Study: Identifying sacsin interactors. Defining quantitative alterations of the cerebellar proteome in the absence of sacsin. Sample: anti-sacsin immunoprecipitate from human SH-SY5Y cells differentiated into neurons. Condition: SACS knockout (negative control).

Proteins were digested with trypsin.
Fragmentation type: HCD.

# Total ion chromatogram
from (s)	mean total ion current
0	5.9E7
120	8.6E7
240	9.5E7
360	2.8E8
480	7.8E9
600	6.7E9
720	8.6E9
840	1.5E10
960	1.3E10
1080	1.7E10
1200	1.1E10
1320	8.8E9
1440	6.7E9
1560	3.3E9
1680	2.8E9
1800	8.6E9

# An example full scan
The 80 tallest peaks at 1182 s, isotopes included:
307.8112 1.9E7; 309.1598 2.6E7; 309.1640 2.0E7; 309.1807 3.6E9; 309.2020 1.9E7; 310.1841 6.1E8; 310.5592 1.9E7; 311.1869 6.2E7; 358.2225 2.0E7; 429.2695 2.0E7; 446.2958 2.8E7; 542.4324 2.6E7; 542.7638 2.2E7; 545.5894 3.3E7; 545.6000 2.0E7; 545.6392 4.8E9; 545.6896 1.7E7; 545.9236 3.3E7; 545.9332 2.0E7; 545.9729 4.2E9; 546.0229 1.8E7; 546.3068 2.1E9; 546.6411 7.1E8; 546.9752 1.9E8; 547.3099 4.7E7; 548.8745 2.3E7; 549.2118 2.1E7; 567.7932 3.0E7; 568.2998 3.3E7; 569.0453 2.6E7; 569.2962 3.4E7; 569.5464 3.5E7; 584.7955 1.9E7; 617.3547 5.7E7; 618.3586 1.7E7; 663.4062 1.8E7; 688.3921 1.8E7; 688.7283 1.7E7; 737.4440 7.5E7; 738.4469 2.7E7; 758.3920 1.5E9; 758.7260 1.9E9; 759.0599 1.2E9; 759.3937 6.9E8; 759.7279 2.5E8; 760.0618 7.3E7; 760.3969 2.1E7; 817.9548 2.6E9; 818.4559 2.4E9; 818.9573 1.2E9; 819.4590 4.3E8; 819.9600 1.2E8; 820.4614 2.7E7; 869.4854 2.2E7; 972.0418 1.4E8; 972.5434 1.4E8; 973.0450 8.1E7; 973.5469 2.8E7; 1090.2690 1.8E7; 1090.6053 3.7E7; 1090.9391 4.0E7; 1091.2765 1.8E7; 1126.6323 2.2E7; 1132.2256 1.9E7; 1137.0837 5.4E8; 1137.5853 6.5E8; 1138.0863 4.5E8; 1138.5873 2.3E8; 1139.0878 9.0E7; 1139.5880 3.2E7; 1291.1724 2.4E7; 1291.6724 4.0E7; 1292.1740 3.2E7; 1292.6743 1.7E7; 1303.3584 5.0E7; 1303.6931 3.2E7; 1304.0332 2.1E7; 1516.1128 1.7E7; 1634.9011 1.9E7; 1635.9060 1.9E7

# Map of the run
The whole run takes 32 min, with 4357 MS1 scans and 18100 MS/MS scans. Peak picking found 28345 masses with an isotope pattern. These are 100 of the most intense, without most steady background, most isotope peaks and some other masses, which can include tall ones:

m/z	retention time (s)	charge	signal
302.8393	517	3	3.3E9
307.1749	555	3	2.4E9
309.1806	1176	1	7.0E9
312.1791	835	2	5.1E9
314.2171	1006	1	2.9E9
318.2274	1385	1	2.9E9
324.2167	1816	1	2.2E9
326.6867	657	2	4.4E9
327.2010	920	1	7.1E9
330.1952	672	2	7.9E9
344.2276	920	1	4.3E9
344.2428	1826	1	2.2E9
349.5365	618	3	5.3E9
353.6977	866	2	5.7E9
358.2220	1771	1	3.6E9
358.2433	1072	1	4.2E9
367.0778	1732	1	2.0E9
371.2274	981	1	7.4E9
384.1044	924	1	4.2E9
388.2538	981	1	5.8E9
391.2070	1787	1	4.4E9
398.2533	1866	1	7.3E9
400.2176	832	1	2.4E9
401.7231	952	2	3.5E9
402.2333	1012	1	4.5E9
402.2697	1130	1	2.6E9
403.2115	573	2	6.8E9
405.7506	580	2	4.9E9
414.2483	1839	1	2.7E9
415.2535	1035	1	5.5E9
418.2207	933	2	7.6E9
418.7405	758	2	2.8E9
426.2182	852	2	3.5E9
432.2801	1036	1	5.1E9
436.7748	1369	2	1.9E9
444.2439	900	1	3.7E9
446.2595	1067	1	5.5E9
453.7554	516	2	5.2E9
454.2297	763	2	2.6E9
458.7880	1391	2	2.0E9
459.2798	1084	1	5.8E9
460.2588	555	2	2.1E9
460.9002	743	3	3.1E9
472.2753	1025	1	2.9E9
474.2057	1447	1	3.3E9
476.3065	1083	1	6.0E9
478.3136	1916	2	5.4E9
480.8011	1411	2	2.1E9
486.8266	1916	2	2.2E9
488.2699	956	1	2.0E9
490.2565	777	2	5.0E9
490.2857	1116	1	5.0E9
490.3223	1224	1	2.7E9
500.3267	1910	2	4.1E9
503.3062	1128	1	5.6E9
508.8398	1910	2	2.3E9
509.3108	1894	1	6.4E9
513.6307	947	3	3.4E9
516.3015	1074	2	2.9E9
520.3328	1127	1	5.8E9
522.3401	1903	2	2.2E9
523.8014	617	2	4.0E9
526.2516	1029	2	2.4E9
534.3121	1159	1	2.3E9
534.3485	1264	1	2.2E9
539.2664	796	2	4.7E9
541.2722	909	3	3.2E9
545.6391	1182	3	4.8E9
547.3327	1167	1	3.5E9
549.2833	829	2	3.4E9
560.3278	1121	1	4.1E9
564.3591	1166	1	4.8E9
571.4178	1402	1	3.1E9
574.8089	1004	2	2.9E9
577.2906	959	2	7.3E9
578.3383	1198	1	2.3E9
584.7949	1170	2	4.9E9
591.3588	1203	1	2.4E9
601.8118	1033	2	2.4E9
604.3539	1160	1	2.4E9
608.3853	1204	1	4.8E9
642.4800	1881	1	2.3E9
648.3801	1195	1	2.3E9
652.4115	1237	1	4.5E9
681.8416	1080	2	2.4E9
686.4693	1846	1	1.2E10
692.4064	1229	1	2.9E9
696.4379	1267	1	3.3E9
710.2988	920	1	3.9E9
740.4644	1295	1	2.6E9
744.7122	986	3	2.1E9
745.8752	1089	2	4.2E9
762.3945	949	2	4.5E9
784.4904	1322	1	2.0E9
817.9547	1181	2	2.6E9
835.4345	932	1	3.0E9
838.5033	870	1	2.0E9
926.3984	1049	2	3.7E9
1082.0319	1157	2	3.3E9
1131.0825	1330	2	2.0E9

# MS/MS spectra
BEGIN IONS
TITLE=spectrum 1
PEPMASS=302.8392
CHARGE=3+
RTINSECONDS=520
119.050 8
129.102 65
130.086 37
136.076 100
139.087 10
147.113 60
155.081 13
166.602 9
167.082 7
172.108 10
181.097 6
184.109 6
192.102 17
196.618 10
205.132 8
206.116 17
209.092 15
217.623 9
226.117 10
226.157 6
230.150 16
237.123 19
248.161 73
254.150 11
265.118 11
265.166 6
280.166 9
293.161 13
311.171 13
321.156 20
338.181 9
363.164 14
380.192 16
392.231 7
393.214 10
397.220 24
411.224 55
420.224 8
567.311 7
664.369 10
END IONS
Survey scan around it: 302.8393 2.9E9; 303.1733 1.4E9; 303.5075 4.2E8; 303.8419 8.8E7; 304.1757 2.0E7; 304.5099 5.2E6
Plausible peptides:
1. NKPGVYTK (prob. 99%)
From: Serine protease 1 (PRSS1, P00760, Bos taurus) (or a close relative), a common contaminant
Fragment ions:
y1-H2O+: 129.102
y1-NH3+: 130.086
imm Y: 136.076
y1+: 147.113
internal PG: 155.081
y3++: 206.116
b2-NH3+: 226.117
internal KP: 226.157
y2-H2O+: 230.150
internal YT-CO: 237.123
y2+: 248.161
internal PGV: 254.150
internal YT: 265.118
b4-NH3+: 380.192
y3-H2O+: 393.214
b4+: 397.220
y3+: 411.224
y5+: 567.311
y6+: 664.369

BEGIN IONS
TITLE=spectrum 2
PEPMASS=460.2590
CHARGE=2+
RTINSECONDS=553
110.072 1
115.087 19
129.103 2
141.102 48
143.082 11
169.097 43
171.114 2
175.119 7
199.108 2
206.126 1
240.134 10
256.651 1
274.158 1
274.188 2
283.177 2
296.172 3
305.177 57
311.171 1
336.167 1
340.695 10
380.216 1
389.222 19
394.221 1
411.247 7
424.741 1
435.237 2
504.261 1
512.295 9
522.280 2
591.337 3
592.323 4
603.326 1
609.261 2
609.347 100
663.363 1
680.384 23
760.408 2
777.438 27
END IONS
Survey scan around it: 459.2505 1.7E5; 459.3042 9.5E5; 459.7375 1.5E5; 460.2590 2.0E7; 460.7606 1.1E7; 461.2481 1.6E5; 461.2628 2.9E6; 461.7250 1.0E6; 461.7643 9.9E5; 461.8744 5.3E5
Plausible peptides:
1. AAPAPTHVR (prob. 99%)
From: Neurosecretory protein VGF (VGF, O15240)
Fragment ions:
imm H: 110.072
a2+: 115.087
internal AP-CO: 141.102
b2+: 143.082
internal AP: 169.097
internal PT-CO: 171.114
y1+: 175.119
internal PT: 199.108
b3+: 240.134
y4++: 256.651
y2+: 274.188
a4+: 283.177
y5-H2O++: 296.172
y5++: 305.177
b4+: 311.171
internal PTH: 336.167
y6++: 340.695
y7-H2O++: 380.216
y7++: 389.222
y3-NH3+: 394.221
y3+: 411.247
y8++: 424.741
internal PTHV: 435.237
y4+: 512.295
y5-H2O+: 591.337
y5-NH3+: 592.323
internal PAPTHV: 603.326
y5+: 609.347
y6-NH3+: 663.363
y6+: 680.384
y7-NH3+: 760.408
y7+: 777.438

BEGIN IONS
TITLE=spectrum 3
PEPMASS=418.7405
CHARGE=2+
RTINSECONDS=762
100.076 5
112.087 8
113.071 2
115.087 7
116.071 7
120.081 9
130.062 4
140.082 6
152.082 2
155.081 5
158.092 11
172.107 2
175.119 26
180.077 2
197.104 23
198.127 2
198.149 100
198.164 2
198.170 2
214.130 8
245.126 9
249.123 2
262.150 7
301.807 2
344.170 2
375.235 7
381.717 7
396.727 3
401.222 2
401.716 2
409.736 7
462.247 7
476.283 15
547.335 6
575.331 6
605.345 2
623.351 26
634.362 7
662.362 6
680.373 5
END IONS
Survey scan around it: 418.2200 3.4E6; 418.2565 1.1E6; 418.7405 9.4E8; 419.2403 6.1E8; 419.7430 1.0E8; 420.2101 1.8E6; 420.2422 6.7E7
Plausible peptides:
1. GRFTISR (prob. 95%)
From: Immunoglobulin gamma-1 heavy chain (P0DOX5) (or a close relative)
Fragment ions:
imm R-NH3: 112.087
imm F: 120.081
y1-NH3+: 158.092
y1+: 175.119
b2-NH3+: 197.104
b2+: 214.130
y2-NH3+: 245.126
internal FT: 249.123
y2+: 262.150
b3-NH3+: 344.170
y3+: 375.235
y6-NH3++: 381.717
precursor-H2O++: 409.736
b4+: 462.247
y4+: 476.283
a5+: 547.335
b5+: 575.331
y5-H2O+: 605.345
y5+: 623.351
b6+: 662.362

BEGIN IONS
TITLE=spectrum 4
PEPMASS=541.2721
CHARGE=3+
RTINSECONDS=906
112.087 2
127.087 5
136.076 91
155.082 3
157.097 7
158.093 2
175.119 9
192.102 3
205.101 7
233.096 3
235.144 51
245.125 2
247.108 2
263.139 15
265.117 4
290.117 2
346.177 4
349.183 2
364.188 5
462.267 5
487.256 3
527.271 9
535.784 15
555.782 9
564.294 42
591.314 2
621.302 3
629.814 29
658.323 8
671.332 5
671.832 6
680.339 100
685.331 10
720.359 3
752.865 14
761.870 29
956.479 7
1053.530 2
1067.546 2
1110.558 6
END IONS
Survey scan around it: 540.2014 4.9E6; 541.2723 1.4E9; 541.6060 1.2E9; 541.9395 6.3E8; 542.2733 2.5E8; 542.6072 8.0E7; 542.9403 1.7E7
Plausible peptides:
1. VYTMGPPREELSSR (prob. 99%)
Fragment ions:
imm R-NH3: 112.087
internal GP-CO: 127.087
imm Y: 136.076
internal GP: 155.082
y1-NH3+: 158.093
y1+: 175.119
internal TM-CO: 205.101
internal TM: 233.096
a2+: 235.144
internal YT-H2O: 247.108
b2+: 263.139
internal YT: 265.117
internal TMG: 290.117
b3-H2O+: 346.177
y3+: 349.183
b3+: 364.188
y4+: 462.267
y8++: 487.256
y9-NH3++: 527.271
y9++: 535.784
y10-NH3++: 555.782
y10++: 564.294
y5+: 591.314
y11-NH3++: 621.302
y11++: 629.814
y12-H2O++: 671.332
b12-H2O++: 671.832
y12++: 680.339
y6+: 720.359
y13-H2O++: 752.865
y13++: 761.870
y8-NH3+: 956.479
y9-NH3+: 1053.530
y10-NH3+: 1110.558

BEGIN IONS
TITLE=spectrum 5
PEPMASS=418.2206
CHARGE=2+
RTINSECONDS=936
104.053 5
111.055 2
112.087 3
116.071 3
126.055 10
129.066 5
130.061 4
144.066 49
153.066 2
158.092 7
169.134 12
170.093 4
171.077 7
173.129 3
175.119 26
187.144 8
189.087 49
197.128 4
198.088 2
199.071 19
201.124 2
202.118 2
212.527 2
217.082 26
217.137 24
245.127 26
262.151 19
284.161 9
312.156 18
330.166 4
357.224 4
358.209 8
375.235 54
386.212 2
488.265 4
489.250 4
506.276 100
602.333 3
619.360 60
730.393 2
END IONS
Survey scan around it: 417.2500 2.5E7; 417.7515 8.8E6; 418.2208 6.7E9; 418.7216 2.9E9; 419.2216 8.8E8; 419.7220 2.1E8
Plausible peptides:
1. DTLMISR (prob. 98%)
Fragment ions:
imm M: 104.053
imm R-NH3: 112.087
y1-NH3+: 158.092
internal IS-CO: 173.129
y1+: 175.119
a2+: 189.087
b2-H2O+: 199.071
internal IS: 201.124
b2+: 217.082
y2-NH3+: 245.127
y2+: 262.151
b3-H2O+: 312.156
b3+: 330.166
y3-H2O+: 357.224
y3-NH3+: 358.209
y3+: 375.235
y4-H2O+: 488.265
y4-NH3+: 489.250
y4+: 506.276
y5-NH3+: 602.333
y5+: 619.360

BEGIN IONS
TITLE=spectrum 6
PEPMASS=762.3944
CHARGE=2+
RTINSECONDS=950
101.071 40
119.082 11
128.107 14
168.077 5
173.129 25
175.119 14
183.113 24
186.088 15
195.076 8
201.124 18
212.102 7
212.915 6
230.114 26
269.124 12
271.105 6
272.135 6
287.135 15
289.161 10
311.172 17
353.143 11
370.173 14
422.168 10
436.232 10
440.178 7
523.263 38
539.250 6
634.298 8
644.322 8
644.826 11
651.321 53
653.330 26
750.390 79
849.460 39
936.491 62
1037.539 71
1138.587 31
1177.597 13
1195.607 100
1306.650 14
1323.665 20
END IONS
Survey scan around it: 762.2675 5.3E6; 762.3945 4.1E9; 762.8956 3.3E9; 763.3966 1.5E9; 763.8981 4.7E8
Plausible peptides:
1. VTQGTTSVVQSFNR (prob. 99%)
Fragment ions:
imm Q: 101.071
a2+: 173.129
y1+: 175.119
b2-H2O+: 183.113
internal QG: 186.088
b2+: 201.124
internal TQ-H2O: 212.102
internal TQ: 230.114
internal TQG-H2O: 269.124
y2-NH3+: 272.135
internal TQG: 287.135
y2+: 289.161
b3-H2O+: 311.172
y3+: 436.232
y4+: 523.263
y5-NH3+: 634.298
y5+: 651.321
y12-H2O++: 653.330
y6+: 750.390
y7+: 849.460
y8+: 936.491
y9+: 1037.539
y10+: 1138.587
y11-H2O+: 1177.597
y11+: 1195.607
y12-NH3+: 1306.650
y12+: 1323.665

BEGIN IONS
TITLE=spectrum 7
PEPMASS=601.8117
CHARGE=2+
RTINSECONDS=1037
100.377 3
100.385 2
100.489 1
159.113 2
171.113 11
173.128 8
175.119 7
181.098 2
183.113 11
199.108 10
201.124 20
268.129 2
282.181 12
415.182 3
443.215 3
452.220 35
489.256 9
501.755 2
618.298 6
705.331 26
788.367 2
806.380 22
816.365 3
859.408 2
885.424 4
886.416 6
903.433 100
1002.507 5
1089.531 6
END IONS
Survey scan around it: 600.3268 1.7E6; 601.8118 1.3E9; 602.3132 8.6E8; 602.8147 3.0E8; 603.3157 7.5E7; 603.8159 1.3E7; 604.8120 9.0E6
Plausible peptides:
1. LSVPTSEWQR (prob. 99%)
Fragment ions:
internal PT-CO: 171.113
a2+: 173.128
y1+: 175.119
internal PT-H2O: 181.098
b2-H2O+: 183.113
internal PT: 199.108
b2+: 201.124
b3-H2O+: 282.181
internal PTSE: 415.182
y7-H2O++: 443.215
y7++: 452.220
y3+: 489.256
y8++: 501.755
y4+: 618.298
y5+: 705.331
y6-H2O+: 788.367
y6+: 806.380
y7-H2O+: 885.424
y7+: 903.433
y8+: 1002.507
y9+: 1089.531

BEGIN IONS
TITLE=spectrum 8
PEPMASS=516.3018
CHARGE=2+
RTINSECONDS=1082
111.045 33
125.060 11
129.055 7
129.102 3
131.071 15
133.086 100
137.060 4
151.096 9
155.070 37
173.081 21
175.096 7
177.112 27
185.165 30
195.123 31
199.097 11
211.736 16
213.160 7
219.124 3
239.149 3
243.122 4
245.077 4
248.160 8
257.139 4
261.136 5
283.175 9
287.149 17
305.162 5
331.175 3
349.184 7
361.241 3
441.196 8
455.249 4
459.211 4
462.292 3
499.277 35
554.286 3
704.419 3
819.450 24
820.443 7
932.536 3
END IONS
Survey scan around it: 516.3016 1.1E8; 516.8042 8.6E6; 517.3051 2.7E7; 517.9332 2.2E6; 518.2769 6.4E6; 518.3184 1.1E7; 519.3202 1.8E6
Plausible peptides:
1. VLDELTLTK (prob. 99%)
From: Keratin, type I cytoskeletal 10 (KRT10, P13645) (or a close relative), a common contaminant
Fragment ions:
y1-H2O+: 129.102
a2+: 185.165
b2+: 213.160
y2+: 248.160
y3+: 361.241
y4+: 462.292
y6+: 704.419
y7+: 819.450
y8+: 932.536

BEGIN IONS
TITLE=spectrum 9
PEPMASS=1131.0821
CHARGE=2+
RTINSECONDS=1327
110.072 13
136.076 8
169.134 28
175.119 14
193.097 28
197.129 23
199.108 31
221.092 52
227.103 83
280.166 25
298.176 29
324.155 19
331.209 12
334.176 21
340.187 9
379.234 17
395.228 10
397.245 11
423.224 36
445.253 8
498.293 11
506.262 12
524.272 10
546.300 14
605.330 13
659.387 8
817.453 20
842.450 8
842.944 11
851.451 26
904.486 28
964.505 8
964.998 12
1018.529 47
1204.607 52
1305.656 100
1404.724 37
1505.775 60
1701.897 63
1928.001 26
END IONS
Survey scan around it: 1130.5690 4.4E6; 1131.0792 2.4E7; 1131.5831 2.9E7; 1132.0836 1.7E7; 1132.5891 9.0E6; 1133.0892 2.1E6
Plausible peptides:
1. GYLPEPVTVTWNSGTLTNGVR (prob. 99%)
Fragment ions:
imm Y: 136.076
internal PV-CO: 169.134
y1+: 175.119
a2+: 193.097
internal PV: 197.129
internal PE-CO: 199.108
b2+: 221.092
internal PE: 227.103
internal PVT-H2O: 280.166
internal PVT: 298.176
internal PEP: 324.155
y3+: 331.209
b3+: 334.176
internal LPE: 340.187
internal PVTV: 397.245
internal PEPV: 423.224
y4+: 445.253
internal PVTVT: 498.293
internal PEPVT: 524.272
y5+: 546.300
y6+: 659.387
y8+: 817.453
y16-H2O++: 842.450
y16-NH3++: 842.944
y16++: 851.451
y9+: 904.486
y18++: 964.505
y18++ isotope: 964.998
y10+: 1018.529
y11+: 1204.607
y12+: 1305.656
y13+: 1404.724
y14+: 1505.775
y16+: 1701.897
y18+: 1928.001

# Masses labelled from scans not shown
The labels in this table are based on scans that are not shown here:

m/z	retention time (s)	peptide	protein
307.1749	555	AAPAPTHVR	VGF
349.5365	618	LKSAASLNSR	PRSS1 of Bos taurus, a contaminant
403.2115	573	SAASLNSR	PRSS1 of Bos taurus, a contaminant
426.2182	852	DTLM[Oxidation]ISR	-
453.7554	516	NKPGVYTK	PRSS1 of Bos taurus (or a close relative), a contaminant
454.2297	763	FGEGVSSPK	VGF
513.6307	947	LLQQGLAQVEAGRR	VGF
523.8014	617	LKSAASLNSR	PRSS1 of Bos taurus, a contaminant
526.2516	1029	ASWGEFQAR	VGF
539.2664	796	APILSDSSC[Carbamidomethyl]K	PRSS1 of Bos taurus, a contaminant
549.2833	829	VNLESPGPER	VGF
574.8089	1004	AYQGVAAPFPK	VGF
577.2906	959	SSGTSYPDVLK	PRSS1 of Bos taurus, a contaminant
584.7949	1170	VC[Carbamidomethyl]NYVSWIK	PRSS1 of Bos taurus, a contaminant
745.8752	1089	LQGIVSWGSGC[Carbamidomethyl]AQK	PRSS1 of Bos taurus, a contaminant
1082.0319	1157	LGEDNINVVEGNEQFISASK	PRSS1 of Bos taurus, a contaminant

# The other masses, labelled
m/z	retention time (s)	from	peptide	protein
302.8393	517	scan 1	NKPGVYTK	PRSS1 of Bos taurus (or a close relative), a contaminant
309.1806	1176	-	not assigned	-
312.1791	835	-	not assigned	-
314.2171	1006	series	likely a PEG-type polymer or detergent, in a series with steps of C2H4O	-
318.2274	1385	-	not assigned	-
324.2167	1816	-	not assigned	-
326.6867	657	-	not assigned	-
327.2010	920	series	likely a PEG-type polymer or detergent, in a series with steps of C2H4O	-
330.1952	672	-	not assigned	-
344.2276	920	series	likely a PEG-type polymer or detergent, in a series with steps of C2H4O	-
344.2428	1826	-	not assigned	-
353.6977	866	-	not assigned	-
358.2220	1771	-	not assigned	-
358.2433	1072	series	likely a PEG-type polymer or detergent, in a series with steps of C2H4O	-
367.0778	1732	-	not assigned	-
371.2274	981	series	likely a PEG-type polymer or detergent, in a series with steps of C2H4O	-
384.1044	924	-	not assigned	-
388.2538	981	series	likely a PEG-type polymer or detergent, in a series with steps of C2H4O	-
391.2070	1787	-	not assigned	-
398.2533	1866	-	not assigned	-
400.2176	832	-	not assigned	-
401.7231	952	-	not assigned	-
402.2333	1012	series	likely a PEG-type polymer or detergent, in a series with steps of C2H4O	-
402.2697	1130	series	likely a PEG-type polymer or detergent, in a series with steps of C2H4O	-
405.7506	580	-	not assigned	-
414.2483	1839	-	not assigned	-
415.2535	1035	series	likely a PEG-type polymer or detergent, in a series with steps of C2H4O	-
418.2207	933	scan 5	DTLMISR	-
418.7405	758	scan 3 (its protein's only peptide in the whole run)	GRFTISR	Immunoglobulin gamma-1 heavy chain (P0DOX5) (or a close relative) (rests on one peptide)
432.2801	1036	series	likely a PEG-type polymer or detergent, in a series with steps of C2H4O	-
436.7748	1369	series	likely a PEG-type polymer or detergent, in a series with steps of C2H4O	-
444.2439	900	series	likely a PEG-type polymer or detergent, in a series with steps of C2H4O	-
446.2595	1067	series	likely a PEG-type polymer or detergent, in a series with steps of C2H4O	-
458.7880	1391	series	likely a PEG-type polymer or detergent, in a series with steps of C2H4O	-
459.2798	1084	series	likely a PEG-type polymer or detergent, in a series with steps of C2H4O	-
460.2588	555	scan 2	AAPAPTHVR	VGF
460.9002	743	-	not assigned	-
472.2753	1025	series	likely a PEG-type polymer or detergent, in a series with steps of C2H4O	-
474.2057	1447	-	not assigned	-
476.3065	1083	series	likely a PEG-type polymer or detergent, in a series with steps of C2H4O	-
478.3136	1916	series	likely a PEG-type polymer or detergent, in a series with steps of C2H4O	-
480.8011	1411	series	likely a PEG-type polymer or detergent, in a series with steps of C2H4O	-
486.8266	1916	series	likely a PEG-type polymer or detergent, in a series with steps of C2H4O	-
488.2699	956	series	likely a PEG-type polymer or detergent, in a series with steps of C2H4O	-
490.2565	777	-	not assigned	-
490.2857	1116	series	likely a PEG-type polymer or detergent, in a series with steps of C2H4O	-
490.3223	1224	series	likely a PEG-type polymer or detergent, in a series with steps of C2H4O	-
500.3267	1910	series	likely a PEG-type polymer or detergent, in a series with steps of C2H4O	-
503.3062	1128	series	likely a PEG-type polymer or detergent, in a series with steps of C2H4O	-
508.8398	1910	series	likely a PEG-type polymer or detergent, in a series with steps of C2H4O	-
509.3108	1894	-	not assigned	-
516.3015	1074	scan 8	VLDELTLTK	KRT10 (or a close relative), a contaminant
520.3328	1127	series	likely a PEG-type polymer or detergent, in a series with steps of C2H4O	-
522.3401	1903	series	likely a PEG-type polymer or detergent, in a series with steps of C2H4O	-
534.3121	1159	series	likely a PEG-type polymer or detergent, in a series with steps of C2H4O	-
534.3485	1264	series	likely a PEG-type polymer or detergent, in a series with steps of C2H4O	-
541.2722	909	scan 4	VYTMGPPREELSSR	-
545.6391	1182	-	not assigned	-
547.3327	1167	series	likely a PEG-type polymer or detergent, in a series with steps of C2H4O	-
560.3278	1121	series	likely a PEG-type polymer or detergent, in a series with steps of C2H4O	-
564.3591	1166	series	likely a PEG-type polymer or detergent, in a series with steps of C2H4O	-
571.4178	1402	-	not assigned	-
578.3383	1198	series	likely a PEG-type polymer or detergent, in a series with steps of C2H4O	-
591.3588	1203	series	likely a PEG-type polymer or detergent, in a series with steps of C2H4O	-
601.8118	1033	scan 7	LSVPTSEWQR	-
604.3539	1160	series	likely a PEG-type polymer or detergent, in a series with steps of C2H4O	-
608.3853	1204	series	likely a PEG-type polymer or detergent, in a series with steps of C2H4O	-
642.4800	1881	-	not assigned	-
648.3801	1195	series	likely a PEG-type polymer or detergent, in a series with steps of C2H4O	-
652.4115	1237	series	likely a PEG-type polymer or detergent, in a series with steps of C2H4O	-
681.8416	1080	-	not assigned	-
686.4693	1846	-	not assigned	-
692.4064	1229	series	likely a PEG-type polymer or detergent, in a series with steps of C2H4O	-
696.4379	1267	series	likely a PEG-type polymer or detergent, in a series with steps of C2H4O	-
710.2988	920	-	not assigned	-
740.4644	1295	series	likely a PEG-type polymer or detergent, in a series with steps of C2H4O	-
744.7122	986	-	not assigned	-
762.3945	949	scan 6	VTQGTTSVVQSFNR	-
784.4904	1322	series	likely a PEG-type polymer or detergent, in a series with steps of C2H4O	-
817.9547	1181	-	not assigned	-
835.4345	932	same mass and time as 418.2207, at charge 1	DTLMISR	-
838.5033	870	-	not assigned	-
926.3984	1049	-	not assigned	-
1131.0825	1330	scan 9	GYLPEPVTVTWNSGTLTNGVR	-

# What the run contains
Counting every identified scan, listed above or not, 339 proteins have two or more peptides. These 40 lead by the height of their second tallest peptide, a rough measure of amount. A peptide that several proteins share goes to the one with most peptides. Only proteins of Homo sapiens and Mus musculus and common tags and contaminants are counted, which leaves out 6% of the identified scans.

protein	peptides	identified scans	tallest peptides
Serine protease 1 (PRSS1, P00760, Bos taurus), a common contaminant	49	281	7.3E9 6.8E9 5.3E9
Neurosecretory protein VGF (VGF, O15240)	69	358	3.4E9 3.4E9 2.9E9
Keratin, type I cytoskeletal 10 (KRT10, P13645), a common contaminant	39	66	2.9E9 7.3E8 6.3E8
Myosin light chain 6B (MYL6B, P14649)	15	29	7.9E8 7.2E8 1.1E8
Keratin, type II cytoskeletal 1 (KRT1, P04264), a common contaminant	57	101	5.6E8 5.3E8 4.8E8
Keratin, type I cytoskeletal 9 (KRT9, P35527), a common contaminant	35	64	4.8E8 4.4E8 3.1E8
Myosin-9 (MYH9, P35579)	167	305	5.6E8 4.1E8 3.9E8
V-type proton ATPase 116 kDa subunit a 1 (ATP6V0A1, Q93050)	38	74	5.3E8 3.8E8 3.2E8
Isoform 2 of Tropomyosin alpha-3 chain (TPM3, P06753-2) (or a close relative)	20	35	3.9E8 3.5E8 1.9E8
Myosin light polypeptide 6 (MYL6, P60660)	10	23	8.5E8 3.3E8 2.2E8
Rho GTPase-activating protein 36 (ARHGAP36, Q6ZRI8)	30	68	3.2E8 3.1E8 2.7E8
Actin, cytoplasmic 2 (ACTG1, P63261)	22	49	3.4E8 3.0E8 2.9E8
Vimentin (VIM, P08670)	47	84	5.3E8 2.7E8 2.7E8
Keratin, type II cytoskeletal 2 epidermal (KRT2, P35908), a common contaminant	41	55	3.9E8 2.2E8 1.9E8
Flotillin-2 (FLOT2, Q14254)	30	43	3.0E8 1.5E8 1.2E8
Arginine and glutamate-rich protein 1 (ARGLU1, Q9NWB6)	13	19	2.3E8 1.4E8 6.2E7
Tropomyosin alpha-4 chain (TPM4, P67936)	27	33	6.3E8 1.2E8 1.2E8
Myosin regulatory light chain 12A (MYL12A, P19105) (or a close relative)	10	21	3.8E8 1.2E8 1.1E8
Myosin-10 (MYH10, P35580)	106	160	1.3E8 1.1E8 1.1E8
Calmodulin-1 (CALM1, P0DP23)	7	15	4.7E8 9.0E7 8.0E7
Cytoskeleton-associated protein 4 (CKAP4, Q07065)	30	45	1.6E8 8.7E7 8.1E7
Immunoglobulin G-binding protein A (spa, P38507, Staphylococcus aureus), a common contaminant	16	22	1.6E8 8.7E7 4.9E7
Putative RNA-binding protein Luc7-like 2 (LUC7L2, Q9Y383)	17	26	1.1E8 8.1E7 6.6E7
Flotillin-1 (FLOT1, O75955)	29	45	1.8E8 7.4E7 7.1E7
Keratin, type II cytoskeletal 5 (KRT5, P13647), a common contaminant	23	31	9.0E7 6.8E7 6.7E7
Single-stranded DNA-binding protein, mitochondrial (SSBP1, Q04837)	7	9	1.2E8 6.4E7 4.1E7
Keratin, type I cytoskeletal 14 (KRT14, P02533), a common contaminant	22	30	9.5E7 5.6E7 4.9E7
Tubulin alpha-1A chain (TUBA1A, Q71U36) (or a close relative)	10	13	7.4E7 5.5E7 4.2E7
V-type proton ATPase 116 kDa subunit a 2 (ATP6V0A2, Q9Y487)	18	20	5.7E7 5.0E7 3.8E7
Isoform 3 of Tropomyosin alpha-1 chain (TPM1, P09493-3) (or a close relative)	4	6	1.2E8 4.8E7 7.6E6
Secretogranin-1 (CHGB, P05060)	21	61	7.4E7 4.7E7 4.3E7
V-type proton ATPase catalytic subunit A (ATP6V1A, P38606)	15	16	6.0E7 4.7E7 3.1E7
Histone H3.1 (H3C1, P68431) (or a close relative)	5	12	4.6E7 4.5E7 2.7E7
Large ribosomal subunit protein uL3 (RPL3, P39023)	9	12	5.8E7 4.4E7 4.4E7
Small ribosomal subunit protein uS14 (RPS29, P62273)	4	7	4.6E7 4.4E7 1.4E7
Protein-L-isoaspartate(D-aspartate) O-methyltransferase (PCMT1, P22061)	9	13	4.4E7 4.3E7 3.1E7
Elongation factor 1-alpha 1 (EEF1A1, P68104) (or a close relative)	10	14	4.5E7 4.2E7 3.9E7
Small ribosomal subunit protein uS13 (RPS18, P62269)	8	12	4.2E7 4.1E7 3.3E7
Galanin peptides (GAL, P22466)	8	17	5.8E7 3.9E7 3.6E7
V-type proton ATPase subunit S1 (ATP6AP1, Q15904)	5	6	1.8E8 3.9E7 3.2E7